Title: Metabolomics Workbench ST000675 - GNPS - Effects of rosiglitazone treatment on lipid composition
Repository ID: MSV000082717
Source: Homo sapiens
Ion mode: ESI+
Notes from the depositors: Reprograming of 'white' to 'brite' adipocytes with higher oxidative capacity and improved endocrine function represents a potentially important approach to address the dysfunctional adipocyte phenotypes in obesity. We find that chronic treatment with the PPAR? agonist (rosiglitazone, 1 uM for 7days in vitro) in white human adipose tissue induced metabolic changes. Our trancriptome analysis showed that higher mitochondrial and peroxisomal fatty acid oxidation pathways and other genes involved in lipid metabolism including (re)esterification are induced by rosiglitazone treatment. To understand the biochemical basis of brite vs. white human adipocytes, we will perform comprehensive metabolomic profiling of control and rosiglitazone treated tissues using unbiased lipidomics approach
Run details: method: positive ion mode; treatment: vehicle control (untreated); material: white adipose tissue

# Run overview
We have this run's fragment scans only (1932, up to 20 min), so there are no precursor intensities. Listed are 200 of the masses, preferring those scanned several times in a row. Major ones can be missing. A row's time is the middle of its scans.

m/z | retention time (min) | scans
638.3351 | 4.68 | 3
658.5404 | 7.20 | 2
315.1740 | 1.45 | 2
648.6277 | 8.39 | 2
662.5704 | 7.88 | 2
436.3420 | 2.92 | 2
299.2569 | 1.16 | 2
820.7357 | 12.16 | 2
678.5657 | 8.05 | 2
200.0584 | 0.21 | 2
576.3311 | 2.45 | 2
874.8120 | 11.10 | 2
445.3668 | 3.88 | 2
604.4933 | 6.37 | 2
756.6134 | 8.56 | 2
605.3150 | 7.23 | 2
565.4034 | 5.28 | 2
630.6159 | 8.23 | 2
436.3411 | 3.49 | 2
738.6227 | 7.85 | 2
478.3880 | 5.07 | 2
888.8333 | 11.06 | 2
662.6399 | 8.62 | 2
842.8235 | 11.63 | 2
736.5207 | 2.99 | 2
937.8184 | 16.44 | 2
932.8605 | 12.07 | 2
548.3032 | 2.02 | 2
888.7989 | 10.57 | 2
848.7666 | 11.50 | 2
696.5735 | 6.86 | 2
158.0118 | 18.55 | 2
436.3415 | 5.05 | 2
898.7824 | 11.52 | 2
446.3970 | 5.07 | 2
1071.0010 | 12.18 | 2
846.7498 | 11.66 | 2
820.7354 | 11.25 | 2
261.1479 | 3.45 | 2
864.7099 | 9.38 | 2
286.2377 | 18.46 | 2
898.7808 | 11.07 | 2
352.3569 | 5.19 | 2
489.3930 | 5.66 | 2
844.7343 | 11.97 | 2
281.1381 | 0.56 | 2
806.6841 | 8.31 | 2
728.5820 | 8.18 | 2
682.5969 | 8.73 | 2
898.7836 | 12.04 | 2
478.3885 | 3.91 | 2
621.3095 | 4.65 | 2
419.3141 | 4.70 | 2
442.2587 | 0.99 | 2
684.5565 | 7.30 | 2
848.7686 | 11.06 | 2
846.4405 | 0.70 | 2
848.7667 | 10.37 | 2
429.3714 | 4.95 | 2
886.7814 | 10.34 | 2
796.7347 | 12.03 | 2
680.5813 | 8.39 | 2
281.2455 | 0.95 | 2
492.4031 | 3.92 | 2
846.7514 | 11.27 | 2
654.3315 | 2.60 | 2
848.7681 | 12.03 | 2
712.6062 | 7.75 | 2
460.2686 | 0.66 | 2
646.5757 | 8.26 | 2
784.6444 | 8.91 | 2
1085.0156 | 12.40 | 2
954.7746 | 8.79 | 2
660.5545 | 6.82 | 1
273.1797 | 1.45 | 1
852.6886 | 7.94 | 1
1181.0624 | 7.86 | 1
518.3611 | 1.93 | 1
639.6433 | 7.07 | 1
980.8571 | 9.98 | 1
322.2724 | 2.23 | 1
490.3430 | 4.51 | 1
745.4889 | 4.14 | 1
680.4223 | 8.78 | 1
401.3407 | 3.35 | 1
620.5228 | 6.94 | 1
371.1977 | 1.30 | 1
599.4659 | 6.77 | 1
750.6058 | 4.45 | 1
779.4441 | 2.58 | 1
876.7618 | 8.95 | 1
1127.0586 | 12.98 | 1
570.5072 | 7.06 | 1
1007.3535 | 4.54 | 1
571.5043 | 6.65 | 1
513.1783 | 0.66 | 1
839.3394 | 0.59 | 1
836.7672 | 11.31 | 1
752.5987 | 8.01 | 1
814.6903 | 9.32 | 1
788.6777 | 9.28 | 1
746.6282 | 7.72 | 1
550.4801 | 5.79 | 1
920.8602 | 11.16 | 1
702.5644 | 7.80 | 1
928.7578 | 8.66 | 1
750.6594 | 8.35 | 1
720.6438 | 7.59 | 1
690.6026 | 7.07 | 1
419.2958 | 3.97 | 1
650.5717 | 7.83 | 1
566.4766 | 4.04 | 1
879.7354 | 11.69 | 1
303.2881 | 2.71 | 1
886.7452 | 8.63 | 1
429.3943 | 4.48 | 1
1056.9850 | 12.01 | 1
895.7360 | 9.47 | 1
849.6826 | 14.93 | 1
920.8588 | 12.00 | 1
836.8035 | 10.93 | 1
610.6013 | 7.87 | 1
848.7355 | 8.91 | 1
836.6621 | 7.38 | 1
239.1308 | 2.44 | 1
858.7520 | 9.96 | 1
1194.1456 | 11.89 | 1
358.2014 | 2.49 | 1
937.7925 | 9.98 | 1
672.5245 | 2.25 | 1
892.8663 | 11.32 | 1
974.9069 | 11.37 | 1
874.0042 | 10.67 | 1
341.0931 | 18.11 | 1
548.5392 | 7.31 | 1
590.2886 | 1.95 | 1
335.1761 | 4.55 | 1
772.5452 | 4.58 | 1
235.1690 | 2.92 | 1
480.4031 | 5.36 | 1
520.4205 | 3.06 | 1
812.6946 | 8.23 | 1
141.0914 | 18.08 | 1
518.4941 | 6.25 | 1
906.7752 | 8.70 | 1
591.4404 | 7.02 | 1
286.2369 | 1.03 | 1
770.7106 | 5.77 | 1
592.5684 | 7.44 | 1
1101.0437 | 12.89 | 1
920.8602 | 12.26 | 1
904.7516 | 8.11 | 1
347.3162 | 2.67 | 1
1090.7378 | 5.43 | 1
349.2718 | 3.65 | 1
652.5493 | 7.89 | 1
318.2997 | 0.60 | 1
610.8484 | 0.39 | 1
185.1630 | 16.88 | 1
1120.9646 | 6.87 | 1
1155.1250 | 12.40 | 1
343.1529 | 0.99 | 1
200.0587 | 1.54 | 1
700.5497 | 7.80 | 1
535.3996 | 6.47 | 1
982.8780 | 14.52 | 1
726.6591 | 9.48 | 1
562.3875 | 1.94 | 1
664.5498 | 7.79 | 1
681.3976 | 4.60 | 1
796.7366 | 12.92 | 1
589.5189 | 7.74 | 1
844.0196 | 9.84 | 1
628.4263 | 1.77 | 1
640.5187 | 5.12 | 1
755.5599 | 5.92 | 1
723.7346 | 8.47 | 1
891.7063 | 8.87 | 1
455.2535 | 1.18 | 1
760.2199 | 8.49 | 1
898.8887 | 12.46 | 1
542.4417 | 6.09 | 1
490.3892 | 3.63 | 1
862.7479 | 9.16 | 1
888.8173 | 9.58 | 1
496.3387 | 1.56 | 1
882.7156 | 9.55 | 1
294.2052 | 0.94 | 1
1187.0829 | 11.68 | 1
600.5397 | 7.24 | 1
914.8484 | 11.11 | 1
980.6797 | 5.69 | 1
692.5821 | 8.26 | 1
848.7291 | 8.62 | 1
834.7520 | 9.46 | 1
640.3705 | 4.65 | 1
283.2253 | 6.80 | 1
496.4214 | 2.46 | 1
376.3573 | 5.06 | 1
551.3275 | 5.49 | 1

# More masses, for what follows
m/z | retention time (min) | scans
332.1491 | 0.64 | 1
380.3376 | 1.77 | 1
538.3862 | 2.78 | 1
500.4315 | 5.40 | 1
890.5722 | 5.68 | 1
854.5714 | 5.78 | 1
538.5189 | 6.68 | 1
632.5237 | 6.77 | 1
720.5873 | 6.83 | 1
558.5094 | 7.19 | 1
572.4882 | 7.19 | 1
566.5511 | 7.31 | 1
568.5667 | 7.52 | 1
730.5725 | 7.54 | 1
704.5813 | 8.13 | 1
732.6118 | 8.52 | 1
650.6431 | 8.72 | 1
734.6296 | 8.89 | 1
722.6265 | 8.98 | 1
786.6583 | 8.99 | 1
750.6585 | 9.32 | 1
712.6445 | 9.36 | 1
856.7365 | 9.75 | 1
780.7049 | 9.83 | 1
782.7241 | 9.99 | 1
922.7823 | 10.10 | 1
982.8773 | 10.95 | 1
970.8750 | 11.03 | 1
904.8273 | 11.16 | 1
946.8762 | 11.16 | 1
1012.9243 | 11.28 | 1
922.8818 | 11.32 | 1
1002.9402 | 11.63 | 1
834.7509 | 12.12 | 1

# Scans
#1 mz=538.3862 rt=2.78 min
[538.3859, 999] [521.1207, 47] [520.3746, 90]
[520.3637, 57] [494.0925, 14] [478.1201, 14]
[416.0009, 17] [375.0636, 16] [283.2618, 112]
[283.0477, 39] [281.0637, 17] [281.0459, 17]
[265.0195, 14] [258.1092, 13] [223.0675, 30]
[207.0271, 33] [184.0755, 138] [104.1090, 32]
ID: Tentatively the lipid LPC 19:0 (C27H56NO7P, [M+H]+). Confidence 0.66.
Peak assignments:
- 184.0755 = C12H10NO+
- 258.1092 = C8H21NO6P+
- 283.2618 = C18H35O2+
- 520.3746 = C27H55NO6P+ loss of H2O
- 538.3859 = C27H57NO7P+ (precursor)

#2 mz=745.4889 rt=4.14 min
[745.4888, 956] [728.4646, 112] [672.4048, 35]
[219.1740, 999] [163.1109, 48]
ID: Tentatively CC(C)(C)c1cc(Cn2c(=O)n(Cc3cc(C(C)(C)C)c(O)c(C(C)(C)C)c3)c(=O)n(Cc3cc(C(C)(C)C)c(O)c(C(C)(C)C)c3)c2=O)ccc1O (C44H61N3O6, [M+NH4]+). Confidence 0.67. Likely class: Benzene and substituted derivatives.
Peak assignments:
- 163.1109 = C11H15O+
- 219.1740 = C15H23O+
- 728.4646 = C44H62N3O6+ loss of NH3
- 745.4888 = C44H65N4O6+ (precursor)
Structure candidates for C44H61N3O6 [M+NH4]+, most likely first:
- CC(C)(C)c1cc(Cn2c(=O)n(Cc3cc(C(C)(C)C)c(O)c(C(C)(C)C)c3)c(=O)n(Cc3cc(C(C)(C)C)c(O)c(C(C)(C)C)c3)c2=O)ccc1O 0.67
- not listed 0.33

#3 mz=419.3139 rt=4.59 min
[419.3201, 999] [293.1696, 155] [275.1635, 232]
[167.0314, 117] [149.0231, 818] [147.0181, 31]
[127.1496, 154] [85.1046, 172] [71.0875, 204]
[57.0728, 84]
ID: Neutral formula C26H42O4 ([M+H]+); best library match Bis(3,5,5-trimethylhexyl) phthalate, SMILES CC(CCOC(=O)c1ccccc1C(=O)OCCC(C)CC(C)(C)C)CC(C)(C)C. Stereochemistry is not determined.
Peak assignments:
- 149.0231 = C8H5O3+
- 275.1635 = C17H23O3+ loss of C9H20O
- 419.3201 = C26H43O4+ (precursor)

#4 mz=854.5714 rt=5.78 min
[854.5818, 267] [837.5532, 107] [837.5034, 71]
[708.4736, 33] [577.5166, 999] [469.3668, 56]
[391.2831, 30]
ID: Fragments are those of a phosphatidylinositol. Mass fits PI 34:1, C43H81O13P, as [M+NH4]+.
Peak assignments:
- 577.5166 = C37H69O4+
- 837.5532 = C43H82O13P+ loss of NH3
- 854.5818 = C43H85NO13P+ (precursor)

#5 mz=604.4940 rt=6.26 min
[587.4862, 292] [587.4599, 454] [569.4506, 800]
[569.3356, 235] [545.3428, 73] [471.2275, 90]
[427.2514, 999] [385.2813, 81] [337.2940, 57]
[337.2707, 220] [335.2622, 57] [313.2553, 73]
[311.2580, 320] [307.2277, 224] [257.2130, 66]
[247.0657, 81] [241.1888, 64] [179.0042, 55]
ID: Level 3: DG 34:5 | C37H62O5 | [M+NH4]+.
Peak assignments:
- 307.2277 = C19H31O3+
- 311.2580 = C19H35O3+

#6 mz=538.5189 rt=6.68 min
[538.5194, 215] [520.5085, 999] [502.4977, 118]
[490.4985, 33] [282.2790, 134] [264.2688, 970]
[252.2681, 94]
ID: Lipid: Cer 18:1;O2/16:0 (C34H67NO3, [M+H]+).
Peak assignments:
- 252.2681 = C17H34N+
- 264.2688 = C18H34N+
- 282.2790 = C18H36NO+
- 502.4977 = C34H64NO+ loss of 2 H2O
- 520.5085 = C34H66NO2+ loss of H2O
- 538.5194 = C34H68NO3+ (precursor)

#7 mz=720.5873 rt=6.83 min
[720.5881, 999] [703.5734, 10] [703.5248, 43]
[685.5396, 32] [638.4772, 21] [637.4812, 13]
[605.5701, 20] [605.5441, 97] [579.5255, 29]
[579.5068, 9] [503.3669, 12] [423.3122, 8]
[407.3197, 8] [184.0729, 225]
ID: Lipid: PC O-32:0 (C40H82NO7P, [M+H]+).
Peak assignments:
- 184.0729 = C5H15NO4P+
- 579.5068 = C33H72O5P+ loss of C7H11NO2
- 720.5881 = C40H83NO7P+ (precursor)

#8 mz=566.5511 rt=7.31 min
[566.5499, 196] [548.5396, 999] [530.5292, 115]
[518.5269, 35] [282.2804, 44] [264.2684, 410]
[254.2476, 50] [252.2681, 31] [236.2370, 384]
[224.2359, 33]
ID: Fragments are those of a ceramide. Mass fits Cer 36:1;O2, C36H71NO3, as [M+H]+.
Peak assignments:
- 236.2370 = C16H30N+
- 254.2476 = C16H32NO+
- 264.2684 = C18H34N+
- 282.2804 = C18H36NO+
- 530.5292 = C36H68NO+ loss of 2 H2O
- 548.5396 = C36H70NO2+ loss of H2O
- 566.5499 = C36H72NO3+ (precursor)

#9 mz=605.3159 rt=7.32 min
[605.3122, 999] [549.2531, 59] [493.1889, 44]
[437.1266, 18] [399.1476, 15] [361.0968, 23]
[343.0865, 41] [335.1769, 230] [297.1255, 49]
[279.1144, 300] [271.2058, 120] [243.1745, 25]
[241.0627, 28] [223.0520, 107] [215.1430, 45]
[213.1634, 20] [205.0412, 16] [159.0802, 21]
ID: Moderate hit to Bis (2,4-di-tert-butylphenyl) pentaerythritol diphosphite, O(c1ccc(C(C)(C)C)cc1C(C)(C)C)P1OCC2(COP(Oc3ccc(C(C)(C)C)cc3C(C)(C)C)OC2)CO1; C33H50O6P2 as [M+H]+. The formula is firmer than the structure.
Peak assignments:
- 159.0802 = C11H11O+
- 213.1634 = C16H21+
- 215.1430 = C15H19O+
- 223.0520 = C11H12O3P+
- 243.1745 = C17H23O+
- 271.2058 = C19H27O+
- 279.1144 = C15H20O3P+
- 605.3122 = C33H51O6P2+ (precursor)

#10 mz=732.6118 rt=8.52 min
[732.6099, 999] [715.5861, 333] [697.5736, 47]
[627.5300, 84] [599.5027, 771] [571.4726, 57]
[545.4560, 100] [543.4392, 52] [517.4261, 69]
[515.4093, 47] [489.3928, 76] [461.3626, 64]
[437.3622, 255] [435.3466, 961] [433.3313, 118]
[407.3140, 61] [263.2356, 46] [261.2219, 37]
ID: [M+NH4]+ of TG 42:4, C45H78O6 (rule-based lipid annotation).
Peak assignments:
- 263.2356 = C18H31O+
- 407.3140 = C25H43O4+
- 433.3313 = C27H45O4+
- 435.3466 = C27H47O4+
- 437.3622 = C27H49O4+
- 461.3626 = C29H49O4+
- 489.3928 = C31H53O4+
- 515.4093 = C33H55O4+
- 517.4261 = C33H57O4+
- 543.4392 = C35H59O4+ loss of C10H23NO2
- 545.4560 = C35H61O4+ loss of C10H21NO2
- 571.4726 = C37H63O4+ loss of C8H19NO2
- 599.5027 = C39H67O4+ loss of C6H15NO2
- 627.5300 = C41H71O4+ loss of C4H11NO2
- 697.5736 = C45H77O5+ loss of H2O + NH3
- 715.5861 = C45H79O6+ loss of NH3
- 732.6099 = C45H82NO6+ (precursor)

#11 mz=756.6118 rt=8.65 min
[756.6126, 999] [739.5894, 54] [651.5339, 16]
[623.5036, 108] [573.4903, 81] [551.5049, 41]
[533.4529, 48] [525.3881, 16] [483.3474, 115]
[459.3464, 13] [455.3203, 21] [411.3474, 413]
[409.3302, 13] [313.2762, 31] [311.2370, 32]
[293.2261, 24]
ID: Level 3: TG 44:6 | C47H78O6 | [M+NH4]+.
Peak assignments:
- 293.2261 = C22H29+
- 311.2370 = C22H31O+
- 411.3474 = C25H47O4+
- 483.3474 = C31H47O4+
- 533.4529 = C34H61O4+
- 551.5049 = C35H67O4+
- 573.4903 = C37H65O4+ loss of C10H17NO2
- 623.5036 = C41H67O4+ loss of C6H15NO2
- 739.5894 = C47H79O6+ loss of NH3
- 756.6126 = C47H82NO6+ (precursor)

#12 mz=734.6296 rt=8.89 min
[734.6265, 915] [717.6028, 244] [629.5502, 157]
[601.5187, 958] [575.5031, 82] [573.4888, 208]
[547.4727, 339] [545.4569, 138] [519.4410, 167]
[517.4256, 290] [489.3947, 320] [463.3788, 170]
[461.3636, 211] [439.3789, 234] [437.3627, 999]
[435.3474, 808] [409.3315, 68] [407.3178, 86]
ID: [M+NH4]+ of TG 42:3, C45H80O6 (rule-based lipid annotation). Only the total of carbons and double bonds is known.
Peak assignments:
- 407.3178 = C25H43O4+
- 409.3315 = C25H45O4+
- 435.3474 = C27H47O4+
- 437.3627 = C27H49O4+
- 439.3789 = C27H51O4+
- 461.3636 = C29H49O4+
- 463.3788 = C29H51O4+
- 489.3947 = C31H53O4+
- 517.4256 = C33H57O4+
- 519.4410 = C33H59O4+
- 545.4569 = C35H61O4+ loss of C10H23NO2
- 547.4727 = C35H63O4+ loss of C10H21NO2
- 573.4888 = C37H65O4+ loss of C8H19NO2
- 575.5031 = C37H67O4+ loss of C8H17NO2
- 601.5187 = C39H69O4+ loss of C6H15NO2
- 629.5502 = C41H73O4+ loss of C4H11NO2
- 717.6028 = C45H81O6+ loss of NH3
- 734.6265 = C45H84NO6+ (precursor)

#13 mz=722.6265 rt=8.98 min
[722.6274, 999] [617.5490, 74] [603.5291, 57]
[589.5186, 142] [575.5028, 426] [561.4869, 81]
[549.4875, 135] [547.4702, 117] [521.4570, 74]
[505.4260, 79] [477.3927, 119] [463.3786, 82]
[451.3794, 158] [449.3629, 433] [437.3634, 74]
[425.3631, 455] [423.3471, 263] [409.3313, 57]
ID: [M+NH4]+ of TG 41:2, C44H80O6 (rule-based lipid annotation).
Peak assignments:
- 409.3313 = C25H45O4+
- 423.3471 = C26H47O4+
- 425.3631 = C26H49O4+
- 437.3634 = C27H49O4+
- 449.3629 = C28H49O4+
- 451.3794 = C28H51O4+
- 463.3786 = C29H51O4+
- 477.3927 = C30H53O4+
- 505.4260 = C32H57O4+
- 521.4570 = C33H61O4+
- 547.4702 = C35H63O4+ loss of C9H21NO2
- 549.4875 = C35H65O4+ loss of C9H19NO2
- 561.4869 = C36H65O4+ loss of C8H19NO2
- 575.5028 = C37H67O4+ loss of C7H17NO2
- 589.5186 = C38H69O4+ loss of C6H15NO2
- 617.5490 = C40H73O4+ loss of C4H11NO2
- 722.6274 = C44H84NO6+ (precursor)

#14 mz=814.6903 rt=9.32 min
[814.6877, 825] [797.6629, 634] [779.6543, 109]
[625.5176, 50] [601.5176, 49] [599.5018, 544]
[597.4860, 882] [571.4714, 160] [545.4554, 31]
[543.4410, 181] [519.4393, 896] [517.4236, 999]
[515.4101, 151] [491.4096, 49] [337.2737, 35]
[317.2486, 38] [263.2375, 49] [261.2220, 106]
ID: triacylglycerol; TG 48:5; C51H88O6; [M+NH4]+. Only the total of carbons and double bonds is known.
Peak assignments:
- 261.2220 = C18H29O+
- 263.2375 = C18H31O+
- 491.4096 = C31H55O4+
- 515.4101 = C33H55O4+
- 517.4236 = C33H57O4+
- 519.4393 = C33H59O4+
- 543.4410 = C35H59O4+
- 571.4714 = C37H63O4+
- 597.4860 = C39H65O4+
- 599.5018 = C39H67O4+
- 601.5176 = C39H69O4+
- 625.5176 = C41H69O4+ loss of C10H23NO2
- 779.6543 = C51H87O5+ loss of H2O + NH3
- 797.6629 = C51H89O6+ loss of NH3
- 814.6877 = C51H92NO6+ (precursor)

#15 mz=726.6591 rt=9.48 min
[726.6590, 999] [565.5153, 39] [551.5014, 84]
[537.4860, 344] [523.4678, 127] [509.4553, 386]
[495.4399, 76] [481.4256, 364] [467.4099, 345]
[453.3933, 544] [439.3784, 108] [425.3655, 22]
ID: Level 3: TG 41:0 | C44H84O6 | [M+NH4]+.
Peak assignments:
- 425.3655 = C26H49O4+
- 439.3784 = C27H51O4+
- 453.3933 = C28H53O4+
- 467.4099 = C29H55O4+
- 481.4256 = C30H57O4+
- 495.4399 = C31H59O4+
- 509.4553 = C32H61O4+
- 537.4860 = C34H65O4+ loss of C10H23NO2
- 551.5014 = C35H67O4+ loss of C9H21NO2
- 565.5153 = C36H69O4+ loss of C8H19NO2
- 726.6590 = C44H88NO6+ (precursor)

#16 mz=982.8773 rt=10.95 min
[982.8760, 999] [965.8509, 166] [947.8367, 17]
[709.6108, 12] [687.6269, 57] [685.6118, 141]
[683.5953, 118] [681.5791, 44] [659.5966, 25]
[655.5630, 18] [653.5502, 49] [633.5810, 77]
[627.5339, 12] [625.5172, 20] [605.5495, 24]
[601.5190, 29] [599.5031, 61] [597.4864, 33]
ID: [M+NH4]+ of TG 60:5, C63H112O6 (rule-based lipid annotation).
Peak assignments:
- 597.4864 = C39H65O4+
- 599.5031 = C39H67O4+
- 601.5190 = C39H69O4+
- 605.5495 = C39H73O4+
- 625.5172 = C41H69O4+
- 627.5339 = C41H71O4+
- 633.5810 = C41H77O4+
- 653.5502 = C43H73O4+
- 655.5630 = C43H75O4+
- 659.5966 = C43H79O4+
- 681.5791 = C45H77O4+
- 683.5953 = C45H79O4+
- 685.6118 = C45H81O4+
- 687.6269 = C45H83O4+
- 709.6108 = C47H81O4+
- 947.8367 = C63H111O5+ loss of H2O + NH3
- 965.8509 = C63H113O6+ loss of NH3
- 982.8760 = C63H116NO6+ (precursor)

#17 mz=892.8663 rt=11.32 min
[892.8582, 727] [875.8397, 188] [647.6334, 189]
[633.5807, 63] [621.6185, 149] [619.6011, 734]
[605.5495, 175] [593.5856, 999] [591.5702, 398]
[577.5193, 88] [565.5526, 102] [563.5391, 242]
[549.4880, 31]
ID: [M+NH4]+ of C57H110O5. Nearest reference: TG O-54:1; the fit is partial. Only the total of carbons and double bonds is known. Compound class: ether triacylglycerol.
Peak assignments:
- 563.5391 = C37H71O3+
- 565.5526 = C37H73O3+
- 591.5702 = C39H75O3+
- 593.5856 = C39H77O3+
- 619.6011 = C41H79O3+
- 647.6334 = C43H83O3+

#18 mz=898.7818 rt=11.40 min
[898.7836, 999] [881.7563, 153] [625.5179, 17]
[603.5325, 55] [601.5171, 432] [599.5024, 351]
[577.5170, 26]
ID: [M+NH4]+ of TG 54:5, C57H100O6 (rule-based lipid annotation).
Peak assignments:
- 577.5170 = C37H69O4+
- 599.5024 = C39H67O4+
- 601.5171 = C39H69O4+
- 603.5325 = C39H71O4+
- 625.5179 = C41H69O4+
- 881.7563 = C57H101O6+ loss of NH3
- 898.7836 = C57H104NO6+ (precursor)

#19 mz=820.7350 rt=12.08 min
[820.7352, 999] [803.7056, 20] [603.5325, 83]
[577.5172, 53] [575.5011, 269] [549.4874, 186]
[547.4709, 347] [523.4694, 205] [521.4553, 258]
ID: Level 3: TG 48:2 | C51H94O6 | [M+NH4]+.
Peak assignments:
- 521.4553 = C33H61O4+
- 523.4694 = C33H63O4+
- 547.4709 = C35H63O4+
- 549.4874 = C35H65O4+
- 575.5011 = C37H67O4+
- 577.5172 = C37H69O4+
- 603.5325 = C39H71O4+
- 820.7352 = C51H98NO6+ (precursor)

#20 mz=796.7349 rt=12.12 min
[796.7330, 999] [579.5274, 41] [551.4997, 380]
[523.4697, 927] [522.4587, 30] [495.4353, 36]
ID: [M+NH4]+ of TG 46:0, C49H94O6 (rule-based lipid annotation).
Peak assignments:
- 523.4697 = C33H63O4+
- 551.4997 = C35H67O4+
- 796.7330 = C49H98NO6+ (precursor)

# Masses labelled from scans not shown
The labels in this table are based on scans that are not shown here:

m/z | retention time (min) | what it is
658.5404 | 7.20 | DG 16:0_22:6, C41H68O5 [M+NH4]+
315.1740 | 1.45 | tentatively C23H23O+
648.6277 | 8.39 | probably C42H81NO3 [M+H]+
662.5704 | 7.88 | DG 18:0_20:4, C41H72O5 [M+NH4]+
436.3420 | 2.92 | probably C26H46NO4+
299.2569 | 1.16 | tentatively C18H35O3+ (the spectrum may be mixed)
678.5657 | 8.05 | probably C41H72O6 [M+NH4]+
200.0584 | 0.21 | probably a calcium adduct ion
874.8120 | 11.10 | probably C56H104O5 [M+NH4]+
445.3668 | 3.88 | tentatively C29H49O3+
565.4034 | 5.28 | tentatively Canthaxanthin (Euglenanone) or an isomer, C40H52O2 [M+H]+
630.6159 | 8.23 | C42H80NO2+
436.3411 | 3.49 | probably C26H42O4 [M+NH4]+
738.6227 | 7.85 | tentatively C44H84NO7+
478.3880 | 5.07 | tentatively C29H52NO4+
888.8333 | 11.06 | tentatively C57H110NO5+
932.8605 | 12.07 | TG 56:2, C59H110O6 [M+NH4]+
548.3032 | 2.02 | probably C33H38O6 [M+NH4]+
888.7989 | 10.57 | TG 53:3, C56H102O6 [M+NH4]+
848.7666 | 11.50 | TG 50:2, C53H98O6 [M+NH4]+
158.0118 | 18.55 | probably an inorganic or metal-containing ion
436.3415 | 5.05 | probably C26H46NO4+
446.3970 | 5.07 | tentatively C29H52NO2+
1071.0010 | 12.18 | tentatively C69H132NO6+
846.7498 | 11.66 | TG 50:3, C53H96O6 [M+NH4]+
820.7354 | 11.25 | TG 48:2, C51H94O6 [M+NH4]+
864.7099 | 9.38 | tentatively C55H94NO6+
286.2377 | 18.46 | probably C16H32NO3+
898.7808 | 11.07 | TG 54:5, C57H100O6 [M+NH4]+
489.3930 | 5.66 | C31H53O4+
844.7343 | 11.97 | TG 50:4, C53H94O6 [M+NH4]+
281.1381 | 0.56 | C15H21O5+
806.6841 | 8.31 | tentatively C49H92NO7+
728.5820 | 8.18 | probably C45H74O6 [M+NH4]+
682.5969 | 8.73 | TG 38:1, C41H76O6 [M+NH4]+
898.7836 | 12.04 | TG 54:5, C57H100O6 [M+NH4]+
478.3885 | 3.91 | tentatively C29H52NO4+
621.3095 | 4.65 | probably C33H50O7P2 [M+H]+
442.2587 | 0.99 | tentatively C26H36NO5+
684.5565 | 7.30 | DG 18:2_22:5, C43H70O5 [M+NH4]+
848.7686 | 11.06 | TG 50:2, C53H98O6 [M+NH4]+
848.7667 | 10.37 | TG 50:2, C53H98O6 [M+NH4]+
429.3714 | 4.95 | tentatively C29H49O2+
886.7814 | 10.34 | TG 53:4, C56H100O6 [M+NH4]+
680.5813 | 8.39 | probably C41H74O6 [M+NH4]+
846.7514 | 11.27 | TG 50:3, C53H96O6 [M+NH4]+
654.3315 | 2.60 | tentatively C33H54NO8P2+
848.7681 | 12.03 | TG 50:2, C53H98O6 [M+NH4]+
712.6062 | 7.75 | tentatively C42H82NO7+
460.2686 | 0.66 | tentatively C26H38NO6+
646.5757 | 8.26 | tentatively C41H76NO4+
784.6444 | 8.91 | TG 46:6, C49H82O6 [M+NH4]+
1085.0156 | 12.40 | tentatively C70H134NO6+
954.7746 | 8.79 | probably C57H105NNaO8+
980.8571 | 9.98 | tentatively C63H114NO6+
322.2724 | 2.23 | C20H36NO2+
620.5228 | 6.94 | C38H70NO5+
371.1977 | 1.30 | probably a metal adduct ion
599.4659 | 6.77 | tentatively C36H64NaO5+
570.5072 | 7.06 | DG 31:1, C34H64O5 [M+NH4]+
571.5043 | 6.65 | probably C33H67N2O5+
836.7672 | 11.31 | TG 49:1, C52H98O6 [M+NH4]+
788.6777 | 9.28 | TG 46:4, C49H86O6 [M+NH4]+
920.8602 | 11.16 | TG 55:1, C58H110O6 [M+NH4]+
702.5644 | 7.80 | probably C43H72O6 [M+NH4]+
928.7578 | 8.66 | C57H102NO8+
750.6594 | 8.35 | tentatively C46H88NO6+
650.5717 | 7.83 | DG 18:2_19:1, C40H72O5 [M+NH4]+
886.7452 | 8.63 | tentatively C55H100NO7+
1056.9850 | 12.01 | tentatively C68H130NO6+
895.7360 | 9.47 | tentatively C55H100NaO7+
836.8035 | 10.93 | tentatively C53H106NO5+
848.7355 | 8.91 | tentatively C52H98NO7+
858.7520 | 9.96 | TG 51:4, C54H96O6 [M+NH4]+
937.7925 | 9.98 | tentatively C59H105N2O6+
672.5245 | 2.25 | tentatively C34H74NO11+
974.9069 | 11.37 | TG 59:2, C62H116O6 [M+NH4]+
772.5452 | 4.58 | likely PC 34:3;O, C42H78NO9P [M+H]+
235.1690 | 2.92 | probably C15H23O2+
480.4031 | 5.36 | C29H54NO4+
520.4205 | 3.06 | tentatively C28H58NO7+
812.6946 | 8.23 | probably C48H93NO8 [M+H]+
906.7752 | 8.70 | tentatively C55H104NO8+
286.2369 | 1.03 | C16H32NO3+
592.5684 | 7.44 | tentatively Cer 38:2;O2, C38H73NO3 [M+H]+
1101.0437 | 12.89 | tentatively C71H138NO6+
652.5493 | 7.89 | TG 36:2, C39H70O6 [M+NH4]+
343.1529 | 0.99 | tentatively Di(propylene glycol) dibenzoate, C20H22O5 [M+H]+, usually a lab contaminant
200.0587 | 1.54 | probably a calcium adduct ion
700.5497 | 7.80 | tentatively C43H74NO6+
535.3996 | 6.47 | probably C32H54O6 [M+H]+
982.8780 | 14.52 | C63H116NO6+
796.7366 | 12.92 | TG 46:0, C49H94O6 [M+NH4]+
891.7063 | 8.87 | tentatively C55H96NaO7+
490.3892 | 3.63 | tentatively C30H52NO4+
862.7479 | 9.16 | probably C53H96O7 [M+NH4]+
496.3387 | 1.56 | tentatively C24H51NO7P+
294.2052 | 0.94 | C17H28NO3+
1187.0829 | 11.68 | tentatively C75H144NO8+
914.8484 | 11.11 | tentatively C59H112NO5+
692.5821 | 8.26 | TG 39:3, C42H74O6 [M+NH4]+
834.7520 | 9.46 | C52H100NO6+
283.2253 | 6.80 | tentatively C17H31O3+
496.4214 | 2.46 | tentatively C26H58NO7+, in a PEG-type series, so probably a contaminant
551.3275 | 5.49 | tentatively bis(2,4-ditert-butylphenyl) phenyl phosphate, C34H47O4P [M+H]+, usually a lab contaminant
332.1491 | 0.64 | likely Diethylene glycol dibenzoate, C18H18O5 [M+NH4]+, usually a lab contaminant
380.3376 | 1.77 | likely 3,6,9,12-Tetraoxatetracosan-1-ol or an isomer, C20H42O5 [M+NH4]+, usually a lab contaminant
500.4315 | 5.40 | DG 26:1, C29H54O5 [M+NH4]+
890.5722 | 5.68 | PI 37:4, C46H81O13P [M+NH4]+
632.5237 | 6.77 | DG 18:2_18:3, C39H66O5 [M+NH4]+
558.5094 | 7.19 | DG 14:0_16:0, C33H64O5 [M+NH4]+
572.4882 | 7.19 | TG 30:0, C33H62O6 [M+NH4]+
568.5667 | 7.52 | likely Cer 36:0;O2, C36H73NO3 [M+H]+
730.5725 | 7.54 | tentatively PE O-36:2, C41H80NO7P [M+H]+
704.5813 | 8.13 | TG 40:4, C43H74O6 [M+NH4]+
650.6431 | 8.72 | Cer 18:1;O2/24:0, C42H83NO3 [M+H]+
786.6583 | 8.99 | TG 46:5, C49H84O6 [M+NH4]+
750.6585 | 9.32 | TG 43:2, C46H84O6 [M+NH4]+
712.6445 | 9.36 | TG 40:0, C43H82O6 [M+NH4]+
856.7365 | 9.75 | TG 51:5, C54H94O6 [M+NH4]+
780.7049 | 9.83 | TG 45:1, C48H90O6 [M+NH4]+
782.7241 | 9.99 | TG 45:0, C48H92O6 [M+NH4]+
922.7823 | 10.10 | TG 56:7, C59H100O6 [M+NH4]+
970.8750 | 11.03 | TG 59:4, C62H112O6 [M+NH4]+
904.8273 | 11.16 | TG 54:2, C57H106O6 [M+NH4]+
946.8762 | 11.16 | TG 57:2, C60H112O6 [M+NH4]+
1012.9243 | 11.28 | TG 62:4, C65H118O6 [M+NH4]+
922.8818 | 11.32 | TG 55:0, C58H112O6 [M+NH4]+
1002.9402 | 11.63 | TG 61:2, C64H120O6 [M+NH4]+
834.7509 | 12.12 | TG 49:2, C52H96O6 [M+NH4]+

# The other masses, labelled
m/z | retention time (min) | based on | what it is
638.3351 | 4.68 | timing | probably [M+NH4]+ of the molecule that gives 621.3095 (C33H50O7P2)
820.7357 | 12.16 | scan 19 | TG 48:2, C51H94O6 [M+NH4]+
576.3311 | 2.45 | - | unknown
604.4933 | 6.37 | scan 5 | DG 34:5, C37H62O5 [M+NH4]+
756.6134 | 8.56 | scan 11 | TG 44:6, C47H78O6 [M+NH4]+
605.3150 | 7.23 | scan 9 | tentatively Bis (2,4-di-tert-butylphenyl) pentaerythritol diphosphite or an isomer, C33H50O6P2 [M+H]+, usually a lab contaminant
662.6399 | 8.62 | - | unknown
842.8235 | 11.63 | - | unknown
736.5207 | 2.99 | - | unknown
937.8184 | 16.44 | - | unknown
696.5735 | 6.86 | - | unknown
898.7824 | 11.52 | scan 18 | TG 54:5, C57H100O6 [M+NH4]+
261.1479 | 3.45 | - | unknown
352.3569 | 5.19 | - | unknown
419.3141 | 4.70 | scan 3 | putatively Bis(3,5,5-trimethylhexyl) phthalate or an isomer, C26H42O4 [M+H]+, usually a lab contaminant
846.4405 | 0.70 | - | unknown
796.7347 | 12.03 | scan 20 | TG 46:0, C49H94O6 [M+NH4]+
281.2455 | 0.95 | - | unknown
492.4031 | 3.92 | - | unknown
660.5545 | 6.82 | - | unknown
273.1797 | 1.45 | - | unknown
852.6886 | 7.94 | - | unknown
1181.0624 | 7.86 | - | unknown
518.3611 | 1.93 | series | likely an ethoxylated polymer, one of a series 44.026 Da apart in neutral mass
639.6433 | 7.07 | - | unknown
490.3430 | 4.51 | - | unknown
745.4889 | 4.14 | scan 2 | tentatively CC(C)(C)c1cc(Cn2c(=O)n(Cc3cc(C(C)(C)C)c(O)c(C(C)(C)C)c3)c(=O)n(Cc3cc(C(C)(C)C)c(O)c(C(C)(C)C)c3)c2=O)ccc1O, C44H61N3O6 [M+NH4]+, usually a lab contaminant
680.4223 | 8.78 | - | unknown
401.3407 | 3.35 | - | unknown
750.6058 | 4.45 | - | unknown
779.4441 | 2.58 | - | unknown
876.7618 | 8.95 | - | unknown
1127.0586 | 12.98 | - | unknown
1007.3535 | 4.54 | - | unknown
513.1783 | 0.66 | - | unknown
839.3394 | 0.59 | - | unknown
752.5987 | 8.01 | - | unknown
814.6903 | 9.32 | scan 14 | TG 48:5, C51H88O6 [M+NH4]+
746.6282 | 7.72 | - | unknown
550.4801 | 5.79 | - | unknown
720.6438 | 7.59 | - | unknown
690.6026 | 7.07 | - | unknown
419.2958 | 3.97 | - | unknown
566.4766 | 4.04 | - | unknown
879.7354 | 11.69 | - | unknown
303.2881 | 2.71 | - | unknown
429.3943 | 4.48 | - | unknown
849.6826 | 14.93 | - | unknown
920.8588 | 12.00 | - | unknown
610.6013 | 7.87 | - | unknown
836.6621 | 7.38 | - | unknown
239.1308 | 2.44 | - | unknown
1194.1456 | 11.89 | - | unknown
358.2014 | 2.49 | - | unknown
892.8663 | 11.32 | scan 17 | tentatively TG O-54:1 or an isomer, C57H110O5 [M+NH4]+
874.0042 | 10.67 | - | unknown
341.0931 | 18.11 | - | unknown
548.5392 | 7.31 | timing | probably [M+H-H2O]+ of the molecule that gives 566.5511 (Cer 36:1;O2)
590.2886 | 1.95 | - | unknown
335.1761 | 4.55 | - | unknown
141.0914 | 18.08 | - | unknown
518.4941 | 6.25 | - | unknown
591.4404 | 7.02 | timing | probably [M+K]+ of the molecule that gives 570.5072 (DG 31:1)
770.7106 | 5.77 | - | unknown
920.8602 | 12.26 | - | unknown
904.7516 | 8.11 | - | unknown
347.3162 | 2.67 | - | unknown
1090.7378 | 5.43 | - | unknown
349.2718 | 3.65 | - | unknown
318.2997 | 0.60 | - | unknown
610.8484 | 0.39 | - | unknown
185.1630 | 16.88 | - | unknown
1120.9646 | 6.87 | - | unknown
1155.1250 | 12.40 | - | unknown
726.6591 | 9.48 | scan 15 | TG 41:0, C44H84O6 [M+NH4]+
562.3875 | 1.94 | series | likely an ethoxylated polymer, one of a series 44.026 Da apart in neutral mass
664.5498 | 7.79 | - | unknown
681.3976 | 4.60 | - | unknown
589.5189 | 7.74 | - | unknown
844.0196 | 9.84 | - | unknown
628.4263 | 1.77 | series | likely an ethoxylated polymer, one of a series 44.026 Da apart in neutral mass
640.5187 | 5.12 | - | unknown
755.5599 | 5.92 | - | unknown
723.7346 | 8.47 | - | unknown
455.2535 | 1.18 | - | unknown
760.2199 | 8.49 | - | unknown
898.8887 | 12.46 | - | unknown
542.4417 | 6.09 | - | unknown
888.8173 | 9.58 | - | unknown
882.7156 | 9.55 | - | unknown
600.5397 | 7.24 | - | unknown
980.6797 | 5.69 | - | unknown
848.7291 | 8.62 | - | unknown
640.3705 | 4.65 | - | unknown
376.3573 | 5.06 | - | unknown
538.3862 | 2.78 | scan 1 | tentatively LPC 19:0, C27H56NO7P [M+H]+
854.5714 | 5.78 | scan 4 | PI 34:1, C43H81O13P [M+NH4]+
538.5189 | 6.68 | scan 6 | Cer 18:1;O2/16:0, C34H67NO3 [M+H]+
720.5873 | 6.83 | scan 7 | PC O-32:0, C40H82NO7P [M+H]+
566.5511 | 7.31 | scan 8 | Cer 36:1;O2, C36H71NO3 [M+H]+
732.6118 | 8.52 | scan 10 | TG 42:4, C45H78O6 [M+NH4]+
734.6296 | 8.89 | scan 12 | TG 42:3, C45H80O6 [M+NH4]+
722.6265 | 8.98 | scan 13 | TG 41:2, C44H80O6 [M+NH4]+
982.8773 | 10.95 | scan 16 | TG 60:5, C63H112O6 [M+NH4]+

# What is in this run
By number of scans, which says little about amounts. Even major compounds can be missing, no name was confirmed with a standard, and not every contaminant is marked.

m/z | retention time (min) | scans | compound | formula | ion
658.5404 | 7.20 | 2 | DG 16:0_22:6 | C41H68O5 | [M+NH4]+
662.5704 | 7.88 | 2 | DG 18:0_20:4 | C41H72O5 | [M+NH4]+
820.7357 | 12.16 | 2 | TG 48:2 | C51H94O6 | [M+NH4]+
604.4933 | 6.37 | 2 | DG 34:5 | C37H62O5 | [M+NH4]+
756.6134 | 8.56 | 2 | TG 44:6 | C47H78O6 | [M+NH4]+
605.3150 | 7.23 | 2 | tentatively Bis (2,4-di-tert-butylphenyl) pentaerythritol diphosphite or an isomer, usually a lab contaminant | C33H50O6P2 | [M+H]+
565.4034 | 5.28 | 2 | tentatively Canthaxanthin (Euglenanone) or an isomer | C40H52O2 | [M+H]+
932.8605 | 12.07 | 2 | TG 56:2 | C59H110O6 | [M+NH4]+
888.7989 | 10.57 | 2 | TG 53:3 | C56H102O6 | [M+NH4]+
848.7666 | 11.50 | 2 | TG 50:2 | C53H98O6 | [M+NH4]+
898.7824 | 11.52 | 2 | TG 54:5 | C57H100O6 | [M+NH4]+
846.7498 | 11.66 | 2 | TG 50:3 | C53H96O6 | [M+NH4]+
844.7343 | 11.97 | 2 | TG 50:4 | C53H94O6 | [M+NH4]+
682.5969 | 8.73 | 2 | TG 38:1 | C41H76O6 | [M+NH4]+
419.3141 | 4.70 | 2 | putatively Bis(3,5,5-trimethylhexyl) phthalate or an isomer, usually a lab contaminant | C26H42O4 | [M+H]+
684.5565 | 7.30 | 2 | DG 18:2_22:5 | C43H70O5 | [M+NH4]+
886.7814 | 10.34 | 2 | TG 53:4 | C56H100O6 | [M+NH4]+
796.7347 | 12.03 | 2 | TG 46:0 | C49H94O6 | [M+NH4]+
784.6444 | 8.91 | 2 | TG 46:6 | C49H82O6 | [M+NH4]+
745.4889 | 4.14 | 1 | tentatively CC(C)(C)c1cc(Cn2c(=O)n(Cc3cc(C(C)(C)C)c(O)c(C(C)(C)C)c3)c(=O)n(Cc3cc(C(C)(C)C)c(O)c(C(C)(C)C)c3)c2=O)ccc1O, usually a lab contaminant | C44H61N3O6 | [M+NH4]+
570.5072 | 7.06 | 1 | DG 31:1 | C34H64O5 | [M+NH4]+
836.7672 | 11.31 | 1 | TG 49:1 | C52H98O6 | [M+NH4]+
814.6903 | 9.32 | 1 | TG 48:5 | C51H88O6 | [M+NH4]+
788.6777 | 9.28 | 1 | TG 46:4 | C49H86O6 | [M+NH4]+
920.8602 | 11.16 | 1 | TG 55:1 | C58H110O6 | [M+NH4]+
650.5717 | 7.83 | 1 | DG 18:2_19:1 | C40H72O5 | [M+NH4]+
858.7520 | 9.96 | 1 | TG 51:4 | C54H96O6 | [M+NH4]+
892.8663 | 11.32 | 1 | tentatively TG O-54:1 or an isomer | C57H110O5 | [M+NH4]+
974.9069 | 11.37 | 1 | TG 59:2 | C62H116O6 | [M+NH4]+
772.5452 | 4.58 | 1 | likely PC 34:3;O | C42H78NO9P | [M+H]+
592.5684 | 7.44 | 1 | tentatively Cer 38:2;O2 | C38H73NO3 | [M+H]+
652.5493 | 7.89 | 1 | TG 36:2 | C39H70O6 | [M+NH4]+
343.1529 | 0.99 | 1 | tentatively Di(propylene glycol) dibenzoate, usually a lab contaminant | C20H22O5 | [M+H]+
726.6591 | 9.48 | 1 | TG 41:0 | C44H84O6 | [M+NH4]+
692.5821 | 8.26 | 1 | TG 39:3 | C42H74O6 | [M+NH4]+
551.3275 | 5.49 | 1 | tentatively bis(2,4-ditert-butylphenyl) phenyl phosphate, usually a lab contaminant | C34H47O4P | [M+H]+
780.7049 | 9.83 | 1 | TG 45:1 | C48H90O6 | [M+NH4]+
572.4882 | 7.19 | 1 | TG 30:0 | C33H62O6 | [M+NH4]+
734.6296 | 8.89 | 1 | TG 42:3 | C45H80O6 | [M+NH4]+
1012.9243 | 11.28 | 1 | TG 62:4 | C65H118O6 | [M+NH4]+
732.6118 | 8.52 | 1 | TG 42:4 | C45H78O6 | [M+NH4]+
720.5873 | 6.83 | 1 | PC O-32:0 | C40H82NO7P | [M+H]+
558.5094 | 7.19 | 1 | DG 14:0_16:0 | C33H64O5 | [M+NH4]+
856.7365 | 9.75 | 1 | TG 51:5 | C54H94O6 | [M+NH4]+
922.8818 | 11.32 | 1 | TG 55:0 | C58H112O6 | [M+NH4]+
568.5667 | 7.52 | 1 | likely Cer 36:0;O2 | C36H73NO3 | [M+H]+
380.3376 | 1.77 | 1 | likely 3,6,9,12-Tetraoxatetracosan-1-ol or an isomer, usually a lab contaminant | C20H42O5 | [M+NH4]+
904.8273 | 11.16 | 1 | TG 54:2 | C57H106O6 | [M+NH4]+
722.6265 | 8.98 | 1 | TG 41:2 | C44H80O6 | [M+NH4]+
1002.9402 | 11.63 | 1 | TG 61:2 | C64H120O6 | [M+NH4]+
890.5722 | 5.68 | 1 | PI 37:4 | C46H81O13P | [M+NH4]+
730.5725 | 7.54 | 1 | tentatively PE O-36:2 | C41H80NO7P | [M+H]+
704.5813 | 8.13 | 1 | TG 40:4 | C43H74O6 | [M+NH4]+
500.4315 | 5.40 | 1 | DG 26:1 | C29H54O5 | [M+NH4]+
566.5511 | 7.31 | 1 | Cer 36:1;O2 | C36H71NO3 | [M+H]+
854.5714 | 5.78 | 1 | PI 34:1 | C43H81O13P | [M+NH4]+
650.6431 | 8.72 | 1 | Cer 18:1;O2/24:0 | C42H83NO3 | [M+H]+
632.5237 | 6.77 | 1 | DG 18:2_18:3 | C39H66O5 | [M+NH4]+
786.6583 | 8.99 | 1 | TG 46:5 | C49H84O6 | [M+NH4]+
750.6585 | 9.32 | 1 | TG 43:2 | C46H84O6 | [M+NH4]+
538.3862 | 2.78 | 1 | tentatively LPC 19:0 | C27H56NO7P | [M+H]+
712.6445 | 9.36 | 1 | TG 40:0 | C43H82O6 | [M+NH4]+
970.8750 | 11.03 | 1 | TG 59:4 | C62H112O6 | [M+NH4]+
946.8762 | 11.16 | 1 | TG 57:2 | C60H112O6 | [M+NH4]+
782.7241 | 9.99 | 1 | TG 45:0 | C48H92O6 | [M+NH4]+
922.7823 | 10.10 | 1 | TG 56:7 | C59H100O6 | [M+NH4]+
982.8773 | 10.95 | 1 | TG 60:5 | C63H112O6 | [M+NH4]+
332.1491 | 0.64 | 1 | likely Diethylene glycol dibenzoate, usually a lab contaminant | C18H18O5 | [M+NH4]+
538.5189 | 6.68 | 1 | Cer 18:1;O2/16:0 | C34H67NO3 | [M+H]+
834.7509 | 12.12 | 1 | TG 49:2 | C52H96O6 | [M+NH4]+